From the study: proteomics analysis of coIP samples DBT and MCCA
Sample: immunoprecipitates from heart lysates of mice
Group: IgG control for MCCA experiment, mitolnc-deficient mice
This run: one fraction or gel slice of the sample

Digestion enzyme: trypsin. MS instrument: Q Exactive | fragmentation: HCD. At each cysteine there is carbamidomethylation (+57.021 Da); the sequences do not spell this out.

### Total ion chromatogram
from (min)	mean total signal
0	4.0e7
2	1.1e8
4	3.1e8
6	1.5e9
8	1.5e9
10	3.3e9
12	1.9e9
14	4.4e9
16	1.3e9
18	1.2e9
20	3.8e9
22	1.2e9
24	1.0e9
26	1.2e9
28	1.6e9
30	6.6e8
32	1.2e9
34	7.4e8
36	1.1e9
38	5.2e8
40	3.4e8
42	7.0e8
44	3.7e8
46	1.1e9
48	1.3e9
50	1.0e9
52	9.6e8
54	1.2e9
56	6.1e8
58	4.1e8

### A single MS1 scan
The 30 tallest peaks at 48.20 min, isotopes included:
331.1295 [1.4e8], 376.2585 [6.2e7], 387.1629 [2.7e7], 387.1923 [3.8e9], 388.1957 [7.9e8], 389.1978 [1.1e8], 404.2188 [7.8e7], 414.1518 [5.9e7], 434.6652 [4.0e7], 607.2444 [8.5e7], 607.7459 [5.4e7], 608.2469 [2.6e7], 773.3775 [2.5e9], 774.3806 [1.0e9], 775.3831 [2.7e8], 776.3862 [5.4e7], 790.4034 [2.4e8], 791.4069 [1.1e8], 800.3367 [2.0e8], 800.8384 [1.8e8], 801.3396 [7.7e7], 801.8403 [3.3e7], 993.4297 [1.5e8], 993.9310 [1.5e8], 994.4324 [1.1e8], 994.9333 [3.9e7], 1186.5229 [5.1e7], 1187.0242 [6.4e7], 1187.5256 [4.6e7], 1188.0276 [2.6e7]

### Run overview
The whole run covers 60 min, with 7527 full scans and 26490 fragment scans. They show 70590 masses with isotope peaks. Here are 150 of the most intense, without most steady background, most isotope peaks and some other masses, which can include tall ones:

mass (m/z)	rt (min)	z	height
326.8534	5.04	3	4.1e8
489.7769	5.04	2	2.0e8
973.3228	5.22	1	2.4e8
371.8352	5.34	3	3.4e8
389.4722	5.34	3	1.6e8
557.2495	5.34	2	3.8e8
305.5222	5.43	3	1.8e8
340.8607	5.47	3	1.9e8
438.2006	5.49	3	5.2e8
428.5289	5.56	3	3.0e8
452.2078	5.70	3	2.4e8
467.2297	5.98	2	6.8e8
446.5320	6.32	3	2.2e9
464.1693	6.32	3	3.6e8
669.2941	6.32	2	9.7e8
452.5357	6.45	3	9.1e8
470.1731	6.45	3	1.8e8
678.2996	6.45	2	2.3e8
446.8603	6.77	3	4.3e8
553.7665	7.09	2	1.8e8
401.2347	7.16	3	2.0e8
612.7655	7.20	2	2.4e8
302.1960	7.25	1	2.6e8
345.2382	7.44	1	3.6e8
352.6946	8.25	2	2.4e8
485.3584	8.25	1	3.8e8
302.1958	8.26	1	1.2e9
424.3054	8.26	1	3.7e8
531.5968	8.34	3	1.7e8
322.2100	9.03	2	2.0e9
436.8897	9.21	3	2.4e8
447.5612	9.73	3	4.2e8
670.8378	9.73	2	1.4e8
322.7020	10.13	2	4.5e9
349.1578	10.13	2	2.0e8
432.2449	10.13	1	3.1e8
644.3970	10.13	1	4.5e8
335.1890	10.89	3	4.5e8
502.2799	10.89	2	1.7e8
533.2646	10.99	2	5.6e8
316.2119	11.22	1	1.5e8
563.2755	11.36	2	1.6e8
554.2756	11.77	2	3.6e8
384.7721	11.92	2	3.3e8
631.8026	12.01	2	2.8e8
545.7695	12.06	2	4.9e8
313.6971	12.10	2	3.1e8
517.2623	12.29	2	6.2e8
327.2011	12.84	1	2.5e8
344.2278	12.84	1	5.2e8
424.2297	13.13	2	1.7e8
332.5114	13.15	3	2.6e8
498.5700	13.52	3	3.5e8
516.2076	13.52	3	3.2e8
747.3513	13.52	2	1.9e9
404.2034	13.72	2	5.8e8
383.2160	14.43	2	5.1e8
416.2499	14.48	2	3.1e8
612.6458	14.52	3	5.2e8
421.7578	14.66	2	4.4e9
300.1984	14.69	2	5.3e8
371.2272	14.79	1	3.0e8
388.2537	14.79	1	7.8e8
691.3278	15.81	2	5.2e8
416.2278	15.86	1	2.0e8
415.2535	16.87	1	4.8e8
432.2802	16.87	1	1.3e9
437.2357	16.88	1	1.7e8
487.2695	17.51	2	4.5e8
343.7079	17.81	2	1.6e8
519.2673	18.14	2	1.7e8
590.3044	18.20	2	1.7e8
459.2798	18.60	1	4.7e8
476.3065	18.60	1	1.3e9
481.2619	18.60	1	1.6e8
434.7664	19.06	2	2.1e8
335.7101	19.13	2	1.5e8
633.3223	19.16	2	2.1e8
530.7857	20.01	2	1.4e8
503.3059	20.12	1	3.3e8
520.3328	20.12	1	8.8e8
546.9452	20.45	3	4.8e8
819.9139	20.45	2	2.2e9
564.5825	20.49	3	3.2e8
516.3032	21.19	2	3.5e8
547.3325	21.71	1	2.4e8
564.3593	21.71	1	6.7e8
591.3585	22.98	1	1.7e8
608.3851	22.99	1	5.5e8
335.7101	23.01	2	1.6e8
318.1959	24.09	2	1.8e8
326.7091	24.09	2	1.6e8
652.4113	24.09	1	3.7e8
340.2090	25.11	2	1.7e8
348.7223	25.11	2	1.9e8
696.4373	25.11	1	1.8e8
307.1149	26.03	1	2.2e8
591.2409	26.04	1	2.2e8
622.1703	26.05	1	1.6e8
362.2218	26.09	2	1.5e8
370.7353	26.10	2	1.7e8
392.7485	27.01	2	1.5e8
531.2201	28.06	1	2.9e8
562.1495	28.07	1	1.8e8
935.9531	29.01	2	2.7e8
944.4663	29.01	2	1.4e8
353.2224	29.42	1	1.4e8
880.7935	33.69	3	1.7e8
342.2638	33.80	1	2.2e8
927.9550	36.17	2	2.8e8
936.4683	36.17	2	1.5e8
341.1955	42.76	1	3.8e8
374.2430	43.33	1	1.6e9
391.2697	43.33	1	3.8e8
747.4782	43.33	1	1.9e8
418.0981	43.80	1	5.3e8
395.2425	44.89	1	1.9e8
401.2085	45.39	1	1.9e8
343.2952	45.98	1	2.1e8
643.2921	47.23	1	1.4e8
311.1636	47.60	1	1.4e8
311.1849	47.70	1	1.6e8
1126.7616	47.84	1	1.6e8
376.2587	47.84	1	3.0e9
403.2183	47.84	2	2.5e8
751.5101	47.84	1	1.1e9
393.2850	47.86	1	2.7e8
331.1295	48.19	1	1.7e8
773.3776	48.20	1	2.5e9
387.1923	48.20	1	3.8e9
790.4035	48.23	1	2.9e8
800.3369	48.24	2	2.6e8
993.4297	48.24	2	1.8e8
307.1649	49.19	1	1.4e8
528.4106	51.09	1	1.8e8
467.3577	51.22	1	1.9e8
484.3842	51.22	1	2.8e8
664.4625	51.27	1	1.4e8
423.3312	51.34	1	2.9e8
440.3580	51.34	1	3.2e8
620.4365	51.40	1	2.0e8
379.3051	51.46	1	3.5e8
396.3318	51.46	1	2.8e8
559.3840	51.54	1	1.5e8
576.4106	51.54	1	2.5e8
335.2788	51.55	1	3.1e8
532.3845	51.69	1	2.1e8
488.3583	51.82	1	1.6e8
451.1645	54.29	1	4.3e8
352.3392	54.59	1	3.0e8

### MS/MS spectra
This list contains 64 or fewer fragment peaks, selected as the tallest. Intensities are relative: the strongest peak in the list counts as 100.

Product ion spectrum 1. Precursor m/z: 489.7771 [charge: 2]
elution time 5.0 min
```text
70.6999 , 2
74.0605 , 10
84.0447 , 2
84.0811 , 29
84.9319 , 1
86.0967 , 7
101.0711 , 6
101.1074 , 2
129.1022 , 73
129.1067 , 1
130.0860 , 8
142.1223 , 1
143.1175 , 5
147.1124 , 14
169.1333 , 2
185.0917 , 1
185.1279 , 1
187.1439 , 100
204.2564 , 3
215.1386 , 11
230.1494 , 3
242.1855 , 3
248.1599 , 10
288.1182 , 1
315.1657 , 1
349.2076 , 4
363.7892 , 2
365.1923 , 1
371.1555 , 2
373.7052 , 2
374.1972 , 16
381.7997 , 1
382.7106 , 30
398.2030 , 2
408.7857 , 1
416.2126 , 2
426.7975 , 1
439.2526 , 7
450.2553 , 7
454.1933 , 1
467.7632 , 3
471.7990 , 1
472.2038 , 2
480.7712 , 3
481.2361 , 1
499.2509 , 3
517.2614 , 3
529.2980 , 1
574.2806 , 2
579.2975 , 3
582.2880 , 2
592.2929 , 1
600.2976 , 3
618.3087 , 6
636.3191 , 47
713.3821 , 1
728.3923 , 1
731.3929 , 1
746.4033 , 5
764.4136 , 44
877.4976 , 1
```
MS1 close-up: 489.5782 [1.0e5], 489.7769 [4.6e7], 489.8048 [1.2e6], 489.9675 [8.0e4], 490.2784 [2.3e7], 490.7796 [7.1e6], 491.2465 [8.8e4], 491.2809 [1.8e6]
Peptide: TLKGETTTK
Match confidence: 0.99
Competing matches: none
Source protein: Immunoglobulin G-binding protein G (spg, P06654, Streptococcus sp.), a common contaminant
Ions assigned:
```text
70.6999 , 2 <?>
74.0605 , 10 <a1>
84.0447 , 2 <immonium E-H2O>
84.0811 , 29 <immonium K-NH3>
84.9319 , 1 <?>
86.0967 , 7 <immonium L/I>
101.0711 , 6 <?>
101.1074 , 2 <immonium K>
129.1022 , 73 <y1-H2O>
129.1067 , 1 <?>
130.0860 , 8 <y1-NH3>
142.1223 , 1 <?>
143.1175 , 5 <?>
147.1124 , 14 <y1>
169.1333 , 2 <?>
185.0917 , 1 <?>
185.1279 , 1 <?>
187.1439 , 100 <a2>
204.2564 , 3 <?>
215.1386 , 11 <b2>
230.1494 , 3 <y2-H2O>
242.1855 , 3 <int LK>
248.1599 , 10 <y2>
288.1182 , 1 <int GET>
315.1657 , 1 <int KGE>
349.2076 , 4 <y3>
363.7892 , 2 <?>
365.1923 , 1 <?>
371.1555 , 2 <?>
373.7052 , 2 <y7-H2O^2+>
374.1972 , 16 <y7-NH3^2+>
381.7997 , 1 <?>
382.7106 , 30 <y7^2+>
398.2030 , 2 <?>
408.7857 , 1 <?>
416.2126 , 2 <int KGET>
426.7975 , 1 <?>
439.2526 , 7 <y8^2+>
450.2553 , 7 <y4>
454.1933 , 1 <?>
467.7632 , 3 <?>
471.7990 , 1 <?>
472.2038 , 2 <?>
480.7712 , 3 <p-H2O^2+>
481.2361 , 1 <?>
499.2509 , 3 <?>
517.2614 , 3 <?>
529.2980 , 1 <b5>
574.2806 , 2 <?>
579.2975 , 3 <y5>
582.2880 , 2 <?>
592.2929 , 1 <?>
600.2976 , 3 <?>
618.3087 , 6 <y6-H2O>
636.3191 , 47 <y6>
713.3821 , 1 <b7-H2O>
728.3923 , 1 <?>
731.3929 , 1 <b7>
746.4033 , 5 <y7-H2O>
764.4136 , 44 <y7>
877.4976 , 1 <y8>
```

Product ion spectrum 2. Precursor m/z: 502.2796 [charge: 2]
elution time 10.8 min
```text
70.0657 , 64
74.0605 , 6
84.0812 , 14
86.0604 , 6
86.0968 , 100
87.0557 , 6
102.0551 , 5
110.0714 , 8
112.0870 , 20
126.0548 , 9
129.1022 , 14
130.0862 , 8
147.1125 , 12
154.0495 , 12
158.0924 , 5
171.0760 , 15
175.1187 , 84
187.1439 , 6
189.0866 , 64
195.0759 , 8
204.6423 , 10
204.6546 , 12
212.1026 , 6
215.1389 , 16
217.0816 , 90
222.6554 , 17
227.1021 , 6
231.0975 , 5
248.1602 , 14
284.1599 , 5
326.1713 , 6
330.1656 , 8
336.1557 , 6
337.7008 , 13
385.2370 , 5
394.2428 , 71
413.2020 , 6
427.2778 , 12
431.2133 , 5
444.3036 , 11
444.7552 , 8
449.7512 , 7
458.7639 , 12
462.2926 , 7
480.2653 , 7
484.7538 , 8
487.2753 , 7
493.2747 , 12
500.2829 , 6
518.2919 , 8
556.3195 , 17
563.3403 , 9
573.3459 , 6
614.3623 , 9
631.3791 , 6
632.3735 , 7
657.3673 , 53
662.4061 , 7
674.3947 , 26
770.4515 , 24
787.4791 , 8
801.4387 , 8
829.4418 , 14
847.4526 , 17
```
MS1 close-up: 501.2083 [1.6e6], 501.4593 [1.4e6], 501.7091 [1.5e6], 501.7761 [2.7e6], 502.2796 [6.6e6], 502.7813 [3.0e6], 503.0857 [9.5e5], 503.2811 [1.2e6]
Peptide: SEITELRR
Match confidence: 0.99
Competing matches: none
Source protein: Keratin, type I cytoskeletal 10 (KRT10, P13645, Homo sapiens) (or a close relative), a common contaminant
Ions assigned:
```text
70.0657 , 64 <?>
74.0605 , 6 <immonium T>
84.0812 , 14 <?>
86.0604 , 6 <?>
86.0968 , 100 <immonium L/I>
87.0557 , 6 <?>
102.0551 , 5 <immonium E>
110.0714 , 8 <?>
112.0870 , 20 <immonium R-NH3>
126.0548 , 9 <?>
129.1022 , 14 <?>
130.0862 , 8 <?>
147.1125 , 12 <?>
154.0495 , 12 <?>
158.0924 , 5 <y1-NH3>
171.0760 , 15 <?>
175.1187 , 84 <y1>
187.1439 , 6 <int IT-CO>
189.0866 , 64 <a2>
195.0759 , 8 <?>
204.6423 , 10 <?>
204.6546 , 12 <?>
212.1026 , 6 <?>
215.1389 , 16 <int IT>
217.0816 , 90 <b2>
222.6554 , 17 <?>
227.1021 , 6 <?>
231.0975 , 5 <int TE>
248.1602 , 14 <?>
284.1599 , 5 <?>
326.1713 , 6 <?>
330.1656 , 8 <b3>
336.1557 , 6 <?>
337.7008 , 13 <y5^2+>
385.2370 , 5 <y6-H2O^2+>
394.2428 , 71 <y6^2+>
413.2020 , 6 <b4-H2O>
427.2778 , 12 <y3-NH3>
431.2133 , 5 <b4>
444.3036 , 11 <y3>
444.7552 , 8 <?>
449.7512 , 7 <?>
458.7639 , 12 <y7^2+>
462.2926 , 7 <?>
480.2653 , 7 <?>
484.7538 , 8 <?>
487.2753 , 7 <?>
493.2747 , 12 <p-H2O^2+>
500.2829 , 6 <int TELR>
518.2919 , 8 <?>
556.3195 , 17 <y4-NH3>
563.3403 , 9 <?>
573.3459 , 6 <y4>
614.3623 , 9 <?>
631.3791 , 6 <?>
632.3735 , 7 <?>
657.3673 , 53 <y5-NH3>
662.4061 , 7 <?>
674.3947 , 26 <y5>
770.4515 , 24 <y6-NH3>
787.4791 , 8 <y6>
801.4387 , 8 <?>
829.4418 , 14 <b7>
847.4526 , 17 <?>
```

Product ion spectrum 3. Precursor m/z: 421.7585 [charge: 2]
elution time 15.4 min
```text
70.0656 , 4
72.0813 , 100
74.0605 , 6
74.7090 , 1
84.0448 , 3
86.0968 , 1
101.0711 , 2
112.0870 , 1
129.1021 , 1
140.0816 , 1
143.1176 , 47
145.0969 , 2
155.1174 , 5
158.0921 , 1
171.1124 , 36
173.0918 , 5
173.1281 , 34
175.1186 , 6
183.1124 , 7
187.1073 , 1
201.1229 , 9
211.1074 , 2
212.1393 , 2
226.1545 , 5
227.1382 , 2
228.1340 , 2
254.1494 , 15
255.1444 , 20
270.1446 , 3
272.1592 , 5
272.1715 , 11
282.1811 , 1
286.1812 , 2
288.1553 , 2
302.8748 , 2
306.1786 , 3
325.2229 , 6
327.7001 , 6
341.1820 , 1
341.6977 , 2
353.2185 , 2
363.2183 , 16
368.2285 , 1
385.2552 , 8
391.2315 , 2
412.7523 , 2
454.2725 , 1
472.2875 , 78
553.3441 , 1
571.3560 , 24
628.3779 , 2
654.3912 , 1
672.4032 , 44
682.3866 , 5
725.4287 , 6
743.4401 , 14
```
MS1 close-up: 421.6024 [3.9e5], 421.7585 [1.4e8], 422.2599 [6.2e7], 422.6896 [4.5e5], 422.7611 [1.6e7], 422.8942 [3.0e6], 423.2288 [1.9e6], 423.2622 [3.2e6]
Peptide: VATVSLPR
Match confidence: 0.99
Competing matches: none
Source protein: Trypsin (P00761, Sus scrofa), a common contaminant
Ions assigned:
```text
70.0656 , 4 <immonium P>
72.0813 , 100 <immonium V>
74.0605 , 6 <immonium T>
74.7090 , 1 <?>
84.0448 , 3 <?>
86.0968 , 1 <immonium L/I>
101.0711 , 2 <?>
112.0870 , 1 <immonium R-NH3>
129.1021 , 1 <?>
140.0816 , 1 <?>
143.1176 , 47 <a2>
145.0969 , 2 <int AT-CO>
155.1174 , 5 <?>
158.0921 , 1 <y1-NH3>
171.1124 , 36 <b2>
173.0918 , 5 <int AT>
173.1281 , 34 <int TV-CO>
175.1186 , 6 <y1>
183.1124 , 7 <int TV-H2O>
187.1073 , 1 <int VS>
201.1229 , 9 <int TV>
211.1074 , 2 <?>
212.1393 , 2 <?>
226.1545 , 5 <?>
227.1382 , 2 <?>
228.1340 , 2 <y4-NH3^2+>
254.1494 , 15 <b3-H2O>
255.1444 , 20 <y2-NH3>
270.1446 , 3 <int TVS-H2O>
272.1592 , 5 <b3>
272.1715 , 11 <y2>
282.1811 , 1 <?>
286.1812 , 2 <y5^2+>
288.1553 , 2 <int TVS>
302.8748 , 2 <?>
306.1786 , 3 <?>
325.2229 , 6 <?>
327.7001 , 6 <y6-H2O^2+>
341.1820 , 1 <?>
341.6977 , 2 <?>
353.2185 , 2 <b4-H2O>
363.2183 , 16 <y7-H2O^2+>
368.2285 , 1 <y3-NH3>
385.2552 , 8 <y3>
391.2315 , 2 <?>
412.7523 , 2 <p-H2O^2+>
454.2725 , 1 <y4-H2O>
472.2875 , 78 <y4>
553.3441 , 1 <?>
571.3560 , 24 <?>
628.3779 , 2 <?>
654.3912 , 1 <y6-H2O>
672.4032 , 44 <y6>
682.3866 , 5 <?>
725.4287 , 6 <y7-H2O>
743.4401 , 14 <y7>
```

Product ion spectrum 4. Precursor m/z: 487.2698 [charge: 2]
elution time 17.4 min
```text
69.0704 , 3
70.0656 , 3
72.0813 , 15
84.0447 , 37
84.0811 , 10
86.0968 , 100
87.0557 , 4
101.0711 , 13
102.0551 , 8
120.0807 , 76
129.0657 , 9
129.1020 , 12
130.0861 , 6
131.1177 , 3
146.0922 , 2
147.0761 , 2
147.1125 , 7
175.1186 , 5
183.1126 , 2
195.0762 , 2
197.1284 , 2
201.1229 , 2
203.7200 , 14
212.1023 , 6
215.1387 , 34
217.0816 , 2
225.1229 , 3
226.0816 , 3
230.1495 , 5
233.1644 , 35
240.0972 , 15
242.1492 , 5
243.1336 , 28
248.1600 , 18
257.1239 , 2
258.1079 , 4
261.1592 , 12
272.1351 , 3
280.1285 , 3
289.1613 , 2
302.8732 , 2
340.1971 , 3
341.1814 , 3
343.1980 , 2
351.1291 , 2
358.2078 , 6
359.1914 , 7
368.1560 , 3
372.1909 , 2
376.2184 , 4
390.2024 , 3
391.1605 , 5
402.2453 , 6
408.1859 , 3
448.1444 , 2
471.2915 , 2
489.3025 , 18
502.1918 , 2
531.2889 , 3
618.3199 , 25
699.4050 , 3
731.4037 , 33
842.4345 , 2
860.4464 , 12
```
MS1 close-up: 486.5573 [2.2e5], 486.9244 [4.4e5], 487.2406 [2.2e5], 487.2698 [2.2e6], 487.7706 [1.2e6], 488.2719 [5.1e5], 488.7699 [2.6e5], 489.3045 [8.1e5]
Peptide: IEISELNR
Match confidence: 0.99
Competing matches: none
Source protein: Keratin, type II cytoskeletal 2 epidermal (KRT2, P35908, Homo sapiens) (or a close relative), a common contaminant
Ions assigned:
```text
69.0704 , 3 <?>
70.0656 , 3 <?>
72.0813 , 15 <?>
84.0447 , 37 <immonium E-H2O>
84.0811 , 10 <?>
86.0968 , 100 <immonium L/I>
87.0557 , 4 <immonium N>
101.0711 , 13 <?>
102.0551 , 8 <immonium E>
120.0807 , 76 <?>
129.0657 , 9 <?>
129.1020 , 12 <?>
130.0861 , 6 <?>
131.1177 , 3 <?>
146.0922 , 2 <?>
147.0761 , 2 <?>
147.1125 , 7 <?>
175.1186 , 5 <y1>
183.1126 , 2 <?>
195.0762 , 2 <?>
197.1284 , 2 <?>
201.1229 , 2 <?>
203.7200 , 14 <?>
212.1023 , 6 <?>
215.1387 , 34 <a2>
217.0816 , 2 <?>
225.1229 , 3 <b2-H2O>
226.0816 , 3 <?>
230.1495 , 5 <?>
233.1644 , 35 <?>
240.0972 , 15 <?>
242.1492 , 5 <?>
243.1336 , 28 <b2>
248.1600 , 18 <?>
257.1239 , 2 <?>
258.1079 , 4 <?>
261.1592 , 12 <?>
272.1351 , 3 <y2-NH3>
280.1285 , 3 <?>
289.1613 , 2 <y2>
302.8732 , 2 <?>
340.1971 , 3 <?>
341.1814 , 3 <?>
343.1980 , 2 <?>
351.1291 , 2 <?>
358.2078 , 6 <?>
359.1914 , 7 <?>
368.1560 , 3 <?>
372.1909 , 2 <?>
376.2184 , 4 <?>
390.2024 , 3 <?>
391.1605 , 5 <?>
402.2453 , 6 <y3>
408.1859 , 3 <?>
448.1444 , 2 <?>
471.2915 , 2 <?>
489.3025 , 18 <?>
502.1918 , 2 <?>
531.2889 , 3 <y4>
618.3199 , 25 <y5>
699.4050 , 3 <?>
731.4037 , 33 <y6>
842.4345 , 2 <y7-H2O>
860.4464 , 12 <y7>
```

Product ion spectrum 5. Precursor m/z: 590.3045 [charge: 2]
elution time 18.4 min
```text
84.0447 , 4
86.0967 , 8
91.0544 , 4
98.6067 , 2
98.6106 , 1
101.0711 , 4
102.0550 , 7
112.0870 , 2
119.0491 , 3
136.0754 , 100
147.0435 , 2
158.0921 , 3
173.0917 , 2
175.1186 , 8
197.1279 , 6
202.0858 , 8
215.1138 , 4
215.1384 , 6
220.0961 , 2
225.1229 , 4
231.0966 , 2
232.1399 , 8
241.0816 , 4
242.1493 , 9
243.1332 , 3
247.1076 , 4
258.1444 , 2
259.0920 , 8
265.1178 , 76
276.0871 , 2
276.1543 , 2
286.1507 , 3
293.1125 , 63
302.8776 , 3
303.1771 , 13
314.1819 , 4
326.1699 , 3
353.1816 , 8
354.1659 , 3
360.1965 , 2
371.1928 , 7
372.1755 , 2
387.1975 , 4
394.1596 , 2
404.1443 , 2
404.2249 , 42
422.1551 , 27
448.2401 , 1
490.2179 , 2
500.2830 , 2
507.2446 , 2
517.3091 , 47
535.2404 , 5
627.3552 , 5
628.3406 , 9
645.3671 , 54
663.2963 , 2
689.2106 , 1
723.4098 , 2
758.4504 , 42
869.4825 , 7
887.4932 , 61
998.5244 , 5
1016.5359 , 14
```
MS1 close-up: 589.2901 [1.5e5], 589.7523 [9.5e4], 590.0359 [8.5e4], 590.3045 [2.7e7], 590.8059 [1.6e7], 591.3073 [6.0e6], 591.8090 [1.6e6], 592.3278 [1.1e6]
Peptide: YEELQITAGR
Match confidence: 0.99
Competing matches: none
Source protein: Keratin, type II cytoskeletal 1 (KRT1, P04264, Homo sapiens) (or a close relative), a common contaminant
Ions assigned:
```text
84.0447 , 4 <immonium E-H2O>
86.0967 , 8 <immonium L/I>
91.0544 , 4 <?>
98.6067 , 2 <?>
98.6106 , 1 <?>
101.0711 , 4 <immonium Q>
102.0550 , 7 <immonium E>
112.0870 , 2 <immonium R-NH3>
119.0491 , 3 <?>
136.0754 , 100 <immonium Y>
147.0435 , 2 <?>
158.0921 , 3 <y1-NH3>
173.0917 , 2 <int TA>
175.1186 , 8 <y1>
197.1279 , 6 <int IT-H2O>
202.0858 , 8 <?>
215.1138 , 4 <y2-NH3>
215.1384 , 6 <int IT>
220.0961 , 2 <?>
225.1229 , 4 <int EL-H2O>
231.0966 , 2 <int EE-CO>
232.1399 , 8 <y2>
241.0816 , 4 <int EE-H2O>
242.1493 , 9 <int LQ>
243.1332 , 3 <int EL>
247.1076 , 4 <?>
258.1444 , 2 <?>
259.0920 , 8 <int EE>
265.1178 , 76 <a2>
276.0871 , 2 <?>
276.1543 , 2 <?>
286.1507 , 3 <y3-NH3>
293.1125 , 63 <b2>
302.8776 , 3 <?>
303.1771 , 13 <y3>
314.1819 , 4 <y6-H2O^2+>
326.1699 , 3 <?>
353.1816 , 8 <int ELQ-H2O>
354.1659 , 3 <int EEL-H2O>
360.1965 , 2 <?>
371.1928 , 7 <int ELQ>
372.1755 , 2 <int EEL>
387.1975 , 4 <y4-NH3>
394.1596 , 2 <a3>
404.1443 , 2 <b3-H2O>
404.2249 , 42 <y4>
422.1551 , 27 <b3>
448.2401 , 1 <?>
490.2179 , 2 <?>
500.2830 , 2 <y5-NH3>
507.2446 , 2 <a4>
517.3091 , 47 <y5>
535.2404 , 5 <b4>
627.3552 , 5 <y6-H2O>
628.3406 , 9 <y6-NH3>
645.3671 , 54 <y6>
663.2963 , 2 <b5>
689.2106 , 1 <?>
723.4098 , 2 <?>
758.4504 , 42 <y7>
869.4825 , 7 <y8-H2O>
887.4932 , 61 <y8>
998.5244 , 5 <y9-H2O>
1016.5359 , 14 <y9>
```

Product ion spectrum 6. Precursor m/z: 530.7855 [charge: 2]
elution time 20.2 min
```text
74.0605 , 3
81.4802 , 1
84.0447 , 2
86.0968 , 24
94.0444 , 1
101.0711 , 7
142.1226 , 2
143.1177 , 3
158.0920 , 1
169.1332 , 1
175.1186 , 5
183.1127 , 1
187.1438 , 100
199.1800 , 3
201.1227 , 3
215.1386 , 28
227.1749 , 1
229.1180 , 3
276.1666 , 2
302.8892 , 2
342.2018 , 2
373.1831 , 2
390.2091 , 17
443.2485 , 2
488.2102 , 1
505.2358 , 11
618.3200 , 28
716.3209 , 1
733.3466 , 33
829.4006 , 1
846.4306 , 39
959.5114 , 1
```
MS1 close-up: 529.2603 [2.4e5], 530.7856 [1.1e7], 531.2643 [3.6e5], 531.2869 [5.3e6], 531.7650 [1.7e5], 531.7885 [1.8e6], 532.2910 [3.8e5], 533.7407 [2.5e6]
Peptide: TLLDIDNTR
Match confidence: 0.99
Competing matches: none
Source protein: Keratin, type I cytoskeletal 9 (KRT9, P35527, Homo sapiens) (or a close relative), a common contaminant
Ions assigned:
```text
74.0605 , 3 <a1>
81.4802 , 1 <?>
84.0447 , 2 <?>
86.0968 , 24 <immonium L/I>
94.0444 , 1 <?>
101.0711 , 7 <?>
142.1226 , 2 <?>
143.1177 , 3 <?>
158.0920 , 1 <y1-NH3>
169.1332 , 1 <?>
175.1186 , 5 <y1>
183.1127 , 1 <?>
187.1438 , 100 <a2>
199.1800 , 3 <int LL-CO>
201.1227 , 3 <int LD-CO>
215.1386 , 28 <b2>
227.1749 , 1 <int LL>
229.1180 , 3 <int LD>
276.1666 , 2 <y2>
302.8892 , 2 <?>
342.2018 , 2 <int LLD>
373.1831 , 2 <y3-NH3>
390.2091 , 17 <y3>
443.2485 , 2 <b4>
488.2102 , 1 <y4-NH3>
505.2358 , 11 <y4>
618.3200 , 28 <y5>
716.3209 , 1 <y6-NH3>
733.3466 , 33 <y6>
829.4006 , 1 <y7-NH3>
846.4306 , 39 <y7>
959.5114 , 1 <y8>
```

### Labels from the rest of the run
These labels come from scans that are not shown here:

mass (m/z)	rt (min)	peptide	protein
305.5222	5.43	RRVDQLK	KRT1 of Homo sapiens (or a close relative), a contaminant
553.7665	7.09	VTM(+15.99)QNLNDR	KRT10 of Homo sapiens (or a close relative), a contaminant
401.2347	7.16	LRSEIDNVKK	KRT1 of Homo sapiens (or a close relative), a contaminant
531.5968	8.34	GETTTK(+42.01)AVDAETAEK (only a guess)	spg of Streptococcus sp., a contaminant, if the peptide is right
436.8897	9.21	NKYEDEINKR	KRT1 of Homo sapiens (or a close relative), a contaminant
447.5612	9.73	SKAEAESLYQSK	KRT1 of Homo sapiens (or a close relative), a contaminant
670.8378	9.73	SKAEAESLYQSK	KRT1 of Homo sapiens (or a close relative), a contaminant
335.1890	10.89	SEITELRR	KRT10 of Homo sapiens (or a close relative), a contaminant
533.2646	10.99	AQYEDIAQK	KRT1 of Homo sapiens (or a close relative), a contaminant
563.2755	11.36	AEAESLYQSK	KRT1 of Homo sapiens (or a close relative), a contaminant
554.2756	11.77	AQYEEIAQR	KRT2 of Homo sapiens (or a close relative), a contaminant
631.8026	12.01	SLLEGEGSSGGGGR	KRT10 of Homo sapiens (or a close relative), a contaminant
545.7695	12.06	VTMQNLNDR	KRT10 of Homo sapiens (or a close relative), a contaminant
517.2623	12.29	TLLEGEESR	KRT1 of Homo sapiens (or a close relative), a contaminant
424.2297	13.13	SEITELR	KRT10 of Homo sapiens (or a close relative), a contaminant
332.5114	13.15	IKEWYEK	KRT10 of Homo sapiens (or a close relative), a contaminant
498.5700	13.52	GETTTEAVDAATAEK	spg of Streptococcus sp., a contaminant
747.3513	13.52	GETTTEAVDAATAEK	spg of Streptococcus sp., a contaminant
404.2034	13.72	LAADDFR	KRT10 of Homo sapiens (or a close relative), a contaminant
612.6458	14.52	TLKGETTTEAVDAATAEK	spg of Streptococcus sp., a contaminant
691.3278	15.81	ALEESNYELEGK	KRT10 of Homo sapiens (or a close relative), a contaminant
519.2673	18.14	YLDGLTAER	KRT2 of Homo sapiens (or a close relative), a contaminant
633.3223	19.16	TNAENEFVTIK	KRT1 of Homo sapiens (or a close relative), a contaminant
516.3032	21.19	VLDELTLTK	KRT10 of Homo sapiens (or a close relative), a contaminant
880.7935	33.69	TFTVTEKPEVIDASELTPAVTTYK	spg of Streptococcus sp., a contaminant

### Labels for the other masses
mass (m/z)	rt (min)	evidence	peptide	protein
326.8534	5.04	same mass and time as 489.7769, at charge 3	TLKGETTTK	spg of Streptococcus sp., a contaminant
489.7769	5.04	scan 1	TLKGETTTK	spg of Streptococcus sp., a contaminant
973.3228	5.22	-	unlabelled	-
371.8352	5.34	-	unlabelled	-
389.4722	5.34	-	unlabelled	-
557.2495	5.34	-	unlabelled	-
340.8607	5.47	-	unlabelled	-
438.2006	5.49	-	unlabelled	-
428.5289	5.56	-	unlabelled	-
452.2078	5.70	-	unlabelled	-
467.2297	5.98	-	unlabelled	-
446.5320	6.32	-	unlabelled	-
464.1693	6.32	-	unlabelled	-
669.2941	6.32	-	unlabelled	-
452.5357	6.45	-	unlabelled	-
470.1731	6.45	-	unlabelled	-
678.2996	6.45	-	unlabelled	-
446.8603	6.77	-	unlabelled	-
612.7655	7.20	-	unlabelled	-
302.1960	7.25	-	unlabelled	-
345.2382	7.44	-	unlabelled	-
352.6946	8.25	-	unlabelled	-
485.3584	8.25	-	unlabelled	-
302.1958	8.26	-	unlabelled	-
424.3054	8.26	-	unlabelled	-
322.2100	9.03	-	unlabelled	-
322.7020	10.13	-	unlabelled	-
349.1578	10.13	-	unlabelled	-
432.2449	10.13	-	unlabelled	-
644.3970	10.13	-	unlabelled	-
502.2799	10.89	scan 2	SEITELRR	KRT10 of Homo sapiens (or a close relative), a contaminant
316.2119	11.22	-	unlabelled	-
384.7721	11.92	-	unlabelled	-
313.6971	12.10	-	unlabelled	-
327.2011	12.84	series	probably a PEG-type polymer or detergent, in a series 44.026 Da apart in neutral mass	-
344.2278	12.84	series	probably a PEG-type polymer or detergent, in a series 44.026 Da apart in neutral mass	-
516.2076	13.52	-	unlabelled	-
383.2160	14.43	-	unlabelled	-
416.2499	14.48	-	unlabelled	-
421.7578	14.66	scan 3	VATVSLPR	Trypsin (P00761) of Sus scrofa, a contaminant
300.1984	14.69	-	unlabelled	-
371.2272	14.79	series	probably a PEG-type polymer or detergent, in a series 44.026 Da apart in neutral mass	-
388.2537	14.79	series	probably a PEG-type polymer or detergent, in a series 44.026 Da apart in neutral mass	-
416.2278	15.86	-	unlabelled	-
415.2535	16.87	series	probably a PEG-type polymer or detergent, in a series 44.026 Da apart in neutral mass	-
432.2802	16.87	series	probably a PEG-type polymer or detergent, in a series 44.026 Da apart in neutral mass	-
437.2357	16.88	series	probably a PEG-type polymer or detergent, in a series 44.026 Da apart in neutral mass	-
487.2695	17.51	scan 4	IEISELNR	KRT2 of Homo sapiens (or a close relative), a contaminant
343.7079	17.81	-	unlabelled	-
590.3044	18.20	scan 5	YEELQITAGR	KRT1 of Homo sapiens (or a close relative), a contaminant
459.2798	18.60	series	probably a PEG-type polymer or detergent, in a series 44.026 Da apart in neutral mass	-
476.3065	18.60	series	probably a PEG-type polymer or detergent, in a series 44.026 Da apart in neutral mass	-
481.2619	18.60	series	probably a PEG-type polymer or detergent, in a series 44.026 Da apart in neutral mass	-
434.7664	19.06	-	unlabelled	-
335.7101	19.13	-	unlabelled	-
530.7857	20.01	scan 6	TLLDIDNTR	KRT9 of Homo sapiens (or a close relative), a contaminant
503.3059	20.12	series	probably a PEG-type polymer or detergent, in a series 44.026 Da apart in neutral mass	-
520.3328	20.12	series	probably a PEG-type polymer or detergent, in a series 44.026 Da apart in neutral mass	-
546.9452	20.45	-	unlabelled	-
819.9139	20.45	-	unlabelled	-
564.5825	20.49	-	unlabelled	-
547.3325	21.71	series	probably a PEG-type polymer or detergent, in a series 44.026 Da apart in neutral mass	-
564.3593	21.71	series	probably a PEG-type polymer or detergent, in a series 44.026 Da apart in neutral mass	-
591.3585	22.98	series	probably a PEG-type polymer or detergent, in a series 44.026 Da apart in neutral mass	-
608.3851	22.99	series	probably a PEG-type polymer or detergent, in a series 44.026 Da apart in neutral mass	-
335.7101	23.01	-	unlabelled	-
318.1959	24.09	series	probably a PEG-type polymer or detergent, in a series 44.026 Da apart in neutral mass	-
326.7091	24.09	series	probably a PEG-type polymer or detergent, in a series 44.026 Da apart in neutral mass	-
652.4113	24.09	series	probably a PEG-type polymer or detergent, in a series 44.026 Da apart in neutral mass	-
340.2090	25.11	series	probably a PEG-type polymer or detergent, in a series 44.026 Da apart in neutral mass	-
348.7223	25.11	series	probably a PEG-type polymer or detergent, in a series 44.026 Da apart in neutral mass	-
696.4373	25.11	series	probably a PEG-type polymer or detergent, in a series 44.026 Da apart in neutral mass	-
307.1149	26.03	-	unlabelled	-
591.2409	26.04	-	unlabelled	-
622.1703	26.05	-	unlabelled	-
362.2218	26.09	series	probably a PEG-type polymer or detergent, in a series 44.026 Da apart in neutral mass	-
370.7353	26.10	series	probably a PEG-type polymer or detergent, in a series 44.026 Da apart in neutral mass	-
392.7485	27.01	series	probably a PEG-type polymer or detergent, in a series 44.026 Da apart in neutral mass	-
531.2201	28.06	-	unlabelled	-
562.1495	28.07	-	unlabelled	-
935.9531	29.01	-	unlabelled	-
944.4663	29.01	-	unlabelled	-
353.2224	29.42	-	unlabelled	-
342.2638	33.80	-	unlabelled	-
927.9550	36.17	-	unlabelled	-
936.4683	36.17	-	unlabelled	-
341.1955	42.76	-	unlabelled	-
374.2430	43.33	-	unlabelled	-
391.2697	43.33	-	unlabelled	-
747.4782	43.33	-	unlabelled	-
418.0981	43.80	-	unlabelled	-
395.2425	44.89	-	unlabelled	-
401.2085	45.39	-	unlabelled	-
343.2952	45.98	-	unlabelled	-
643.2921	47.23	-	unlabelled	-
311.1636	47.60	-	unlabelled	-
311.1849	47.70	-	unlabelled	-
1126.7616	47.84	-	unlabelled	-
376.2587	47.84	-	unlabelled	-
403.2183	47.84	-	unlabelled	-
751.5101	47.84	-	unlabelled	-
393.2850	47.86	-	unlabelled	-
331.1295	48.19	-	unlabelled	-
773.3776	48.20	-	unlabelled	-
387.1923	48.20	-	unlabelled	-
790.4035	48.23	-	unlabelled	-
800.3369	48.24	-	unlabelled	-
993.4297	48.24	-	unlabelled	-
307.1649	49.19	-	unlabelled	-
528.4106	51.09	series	probably a PEG-type polymer or detergent, in a series 44.026 Da apart in neutral mass	-
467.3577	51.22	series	probably a PEG-type polymer or detergent, in a series 44.026 Da apart in neutral mass	-
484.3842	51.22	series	probably a PEG-type polymer or detergent, in a series 44.026 Da apart in neutral mass	-
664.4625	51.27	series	probably a PEG-type polymer or detergent, in a series 44.026 Da apart in neutral mass	-
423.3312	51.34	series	probably a PEG-type polymer or detergent, in a series 44.026 Da apart in neutral mass	-
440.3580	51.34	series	probably a PEG-type polymer or detergent, in a series 44.026 Da apart in neutral mass	-
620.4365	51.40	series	probably a PEG-type polymer or detergent, in a series 44.026 Da apart in neutral mass	-
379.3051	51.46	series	probably a PEG-type polymer or detergent, in a series 44.026 Da apart in neutral mass	-
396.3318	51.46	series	probably a PEG-type polymer or detergent, in a series 44.026 Da apart in neutral mass	-
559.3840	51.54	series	probably a PEG-type polymer or detergent, in a series 44.026 Da apart in neutral mass	-
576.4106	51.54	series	probably a PEG-type polymer or detergent, in a series 44.026 Da apart in neutral mass	-
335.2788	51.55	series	probably a PEG-type polymer or detergent, in a series 44.026 Da apart in neutral mass	-
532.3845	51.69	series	probably a PEG-type polymer or detergent, in a series 44.026 Da apart in neutral mass	-
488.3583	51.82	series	probably a PEG-type polymer or detergent, in a series 44.026 Da apart in neutral mass	-
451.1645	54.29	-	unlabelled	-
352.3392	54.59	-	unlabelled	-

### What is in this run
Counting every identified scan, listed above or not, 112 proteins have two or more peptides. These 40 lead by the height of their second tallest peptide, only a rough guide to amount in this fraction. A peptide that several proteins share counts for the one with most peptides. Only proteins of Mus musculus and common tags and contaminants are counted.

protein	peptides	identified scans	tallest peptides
Keratin, type I cytoskeletal 10 (KRT10, P13645, Homo sapiens), a common contaminant	43	298	6.0e8 5.8e8 5.2e8
Keratin, type II cytoskeletal 1 (KRT1, P04264, Homo sapiens), a common contaminant	52	334	6.2e8 5.6e8 4.2e8
Immunoglobulin G-binding protein G (spg, P06654, Streptococcus sp.), a common contaminant	49	492	1.9e9 5.2e8 2.0e8
Keratin, type II cytoskeletal 2 epidermal (KRT2, P35908, Homo sapiens), a common contaminant	60	224	5.6e8 5.1e8 4.5e8
Keratin, type I cytoskeletal 9 (KRT9, P35527, Homo sapiens), a common contaminant	33	140	9.7e8 1.4e8 9.1e7
Trypsin (P00761, Sus scrofa), a common contaminant	7	77	4.4e9 8.2e7 8.3e6
Collagen alpha-1(III) chain (Col3a1, P08121)	25	38	9.6e7 7.3e7 5.5e7
Myosin-6 (Myh6, Q02566)	122	400	8.8e7 6.9e7 6.5e7
Albumin (ALB, P02769, Bos taurus), a common contaminant	34	96	8.7e7 5.4e7 3.2e7
Basement membrane-specific heparan sulfate proteoglycan core protein (Hspg2, Q05793)	81	154	5.6e7 4.5e7 3.4e7
Titin (Ttn, A2ASS6)	792	1104	3.8e7 2.7e7 2.6e7
Collagen alpha-1(I) chain (Col1a1, P11087)	25	40	7.4e7 2.7e7 2.6e7
Keratin, type I cytoskeletal 14 (KRT14, P02533, Homo sapiens), a common contaminant	21	36	3.0e7 2.7e7 2.6e7
Collagen alpha-2(IV) chain (Col4a2, P08122)	10	18	2.0e7 2.0e7 1.7e7
Laminin subunit alpha-2 (Lama2, Q60675)	58	80	3.3e7 1.8e7 1.7e7
Keratin, type II cytoskeletal 5 (KRT5, P13647, Homo sapiens), a common contaminant	23	28	4.1e7 1.8e7 1.6e7
Collagen alpha-2(I) chain (Col1a2, Q01149)	18	22	1.8e7 1.7e7 1.3e7
Collagen alpha-1(IV) chain (Col4a1, P02463)	7	11	3.3e7 1.5e7 9.7e6
Desmoplakin (Dsp, E9Q557)	73	86	1.1e8 1.4e7 1.0e7
ADP/ATP translocase 1 (Slc25a4, P48962)	11	14	2.1e7 1.1e7 6.4e6
Actin, alpha cardiac muscle 1 (Actc1, P68033) (or a close relative)	13	17	1.5e7 9.7e6 9.6e6
Collagen alpha-2(VI) chain (Col6a2, Q02788)	14	18	1.2e7 9.5e6 8.5e6
Laminin subunit gamma-1 (Lamc1, P02468)	29	39	1.5e7 8.5e6 6.8e6
Laminin subunit beta-2 (Lamb2, Q61292)	27	29	1.2e7 8.3e6 7.6e6
Myosin-11 (Myh11, O08638)	39	51	1.7e7 7.9e6 7.8e6
Obscurin (Obscn, A2AAJ9)	39	41	7.9e6 7.6e6 4.9e6
Glyceraldehyde-3-phosphate dehydrogenase (Gapdh, P16858)	5	5	8.3e6 7.4e6 2.0e6
Plectin (Plec, Q9QXS1)	91	99	1.3e7 7.3e6 6.5e6
Spectrin beta chain, non-erythrocytic 1 (Sptbn1, Q62261)	29	32	9.9e6 7.3e6 6.9e6
Hornerin (HRNR, Q86YZ3, Homo sapiens), a common contaminant	9	15	2.9e7 7.3e6 4.6e6
Spectrin alpha chain, non-erythrocytic 1 (Sptan1, P16546)	44	51	9.4e6 6.7e6 6.3e6
ATP synthase F(1) complex subunit alpha, mitochondrial (Atp5f1a, Q03265)	13	16	7.0e6 6.6e6 6.3e6
Fibronectin (Fn1, P11276)	21	23	6.7e6 6.4e6 5.5e6
Collagen alpha-1(VI) chain (Col6a1, Q04857)	12	16	9.0e6 5.9e6 5.1e6
Junction plakoglobin (Jup, Q02257)	10	13	7.6e6 5.7e6 3.8e6
Myosin-9 (Myh9, Q8VDD5)	27	32	6.1e6 5.5e6 5.5e6
Trifunctional enzyme subunit alpha, mitochondrial (Hadha, Q8BMS1)	9	9	7.1e6 5.3e6 4.4e6
Sarcoplasmic/endoplasmic reticulum calcium ATPase 2 (Atp2a2, O55143)	20	26	6.3e6 5.2e6 4.8e6
Igk protein (Igk, Q58EU8)	4	4	1.1e7 5.0e6 9.3e5
Collagen, type VI, alpha 3 (Col6a3, J3QQ16)	25	25	4.9e6 4.6e6 3.0e6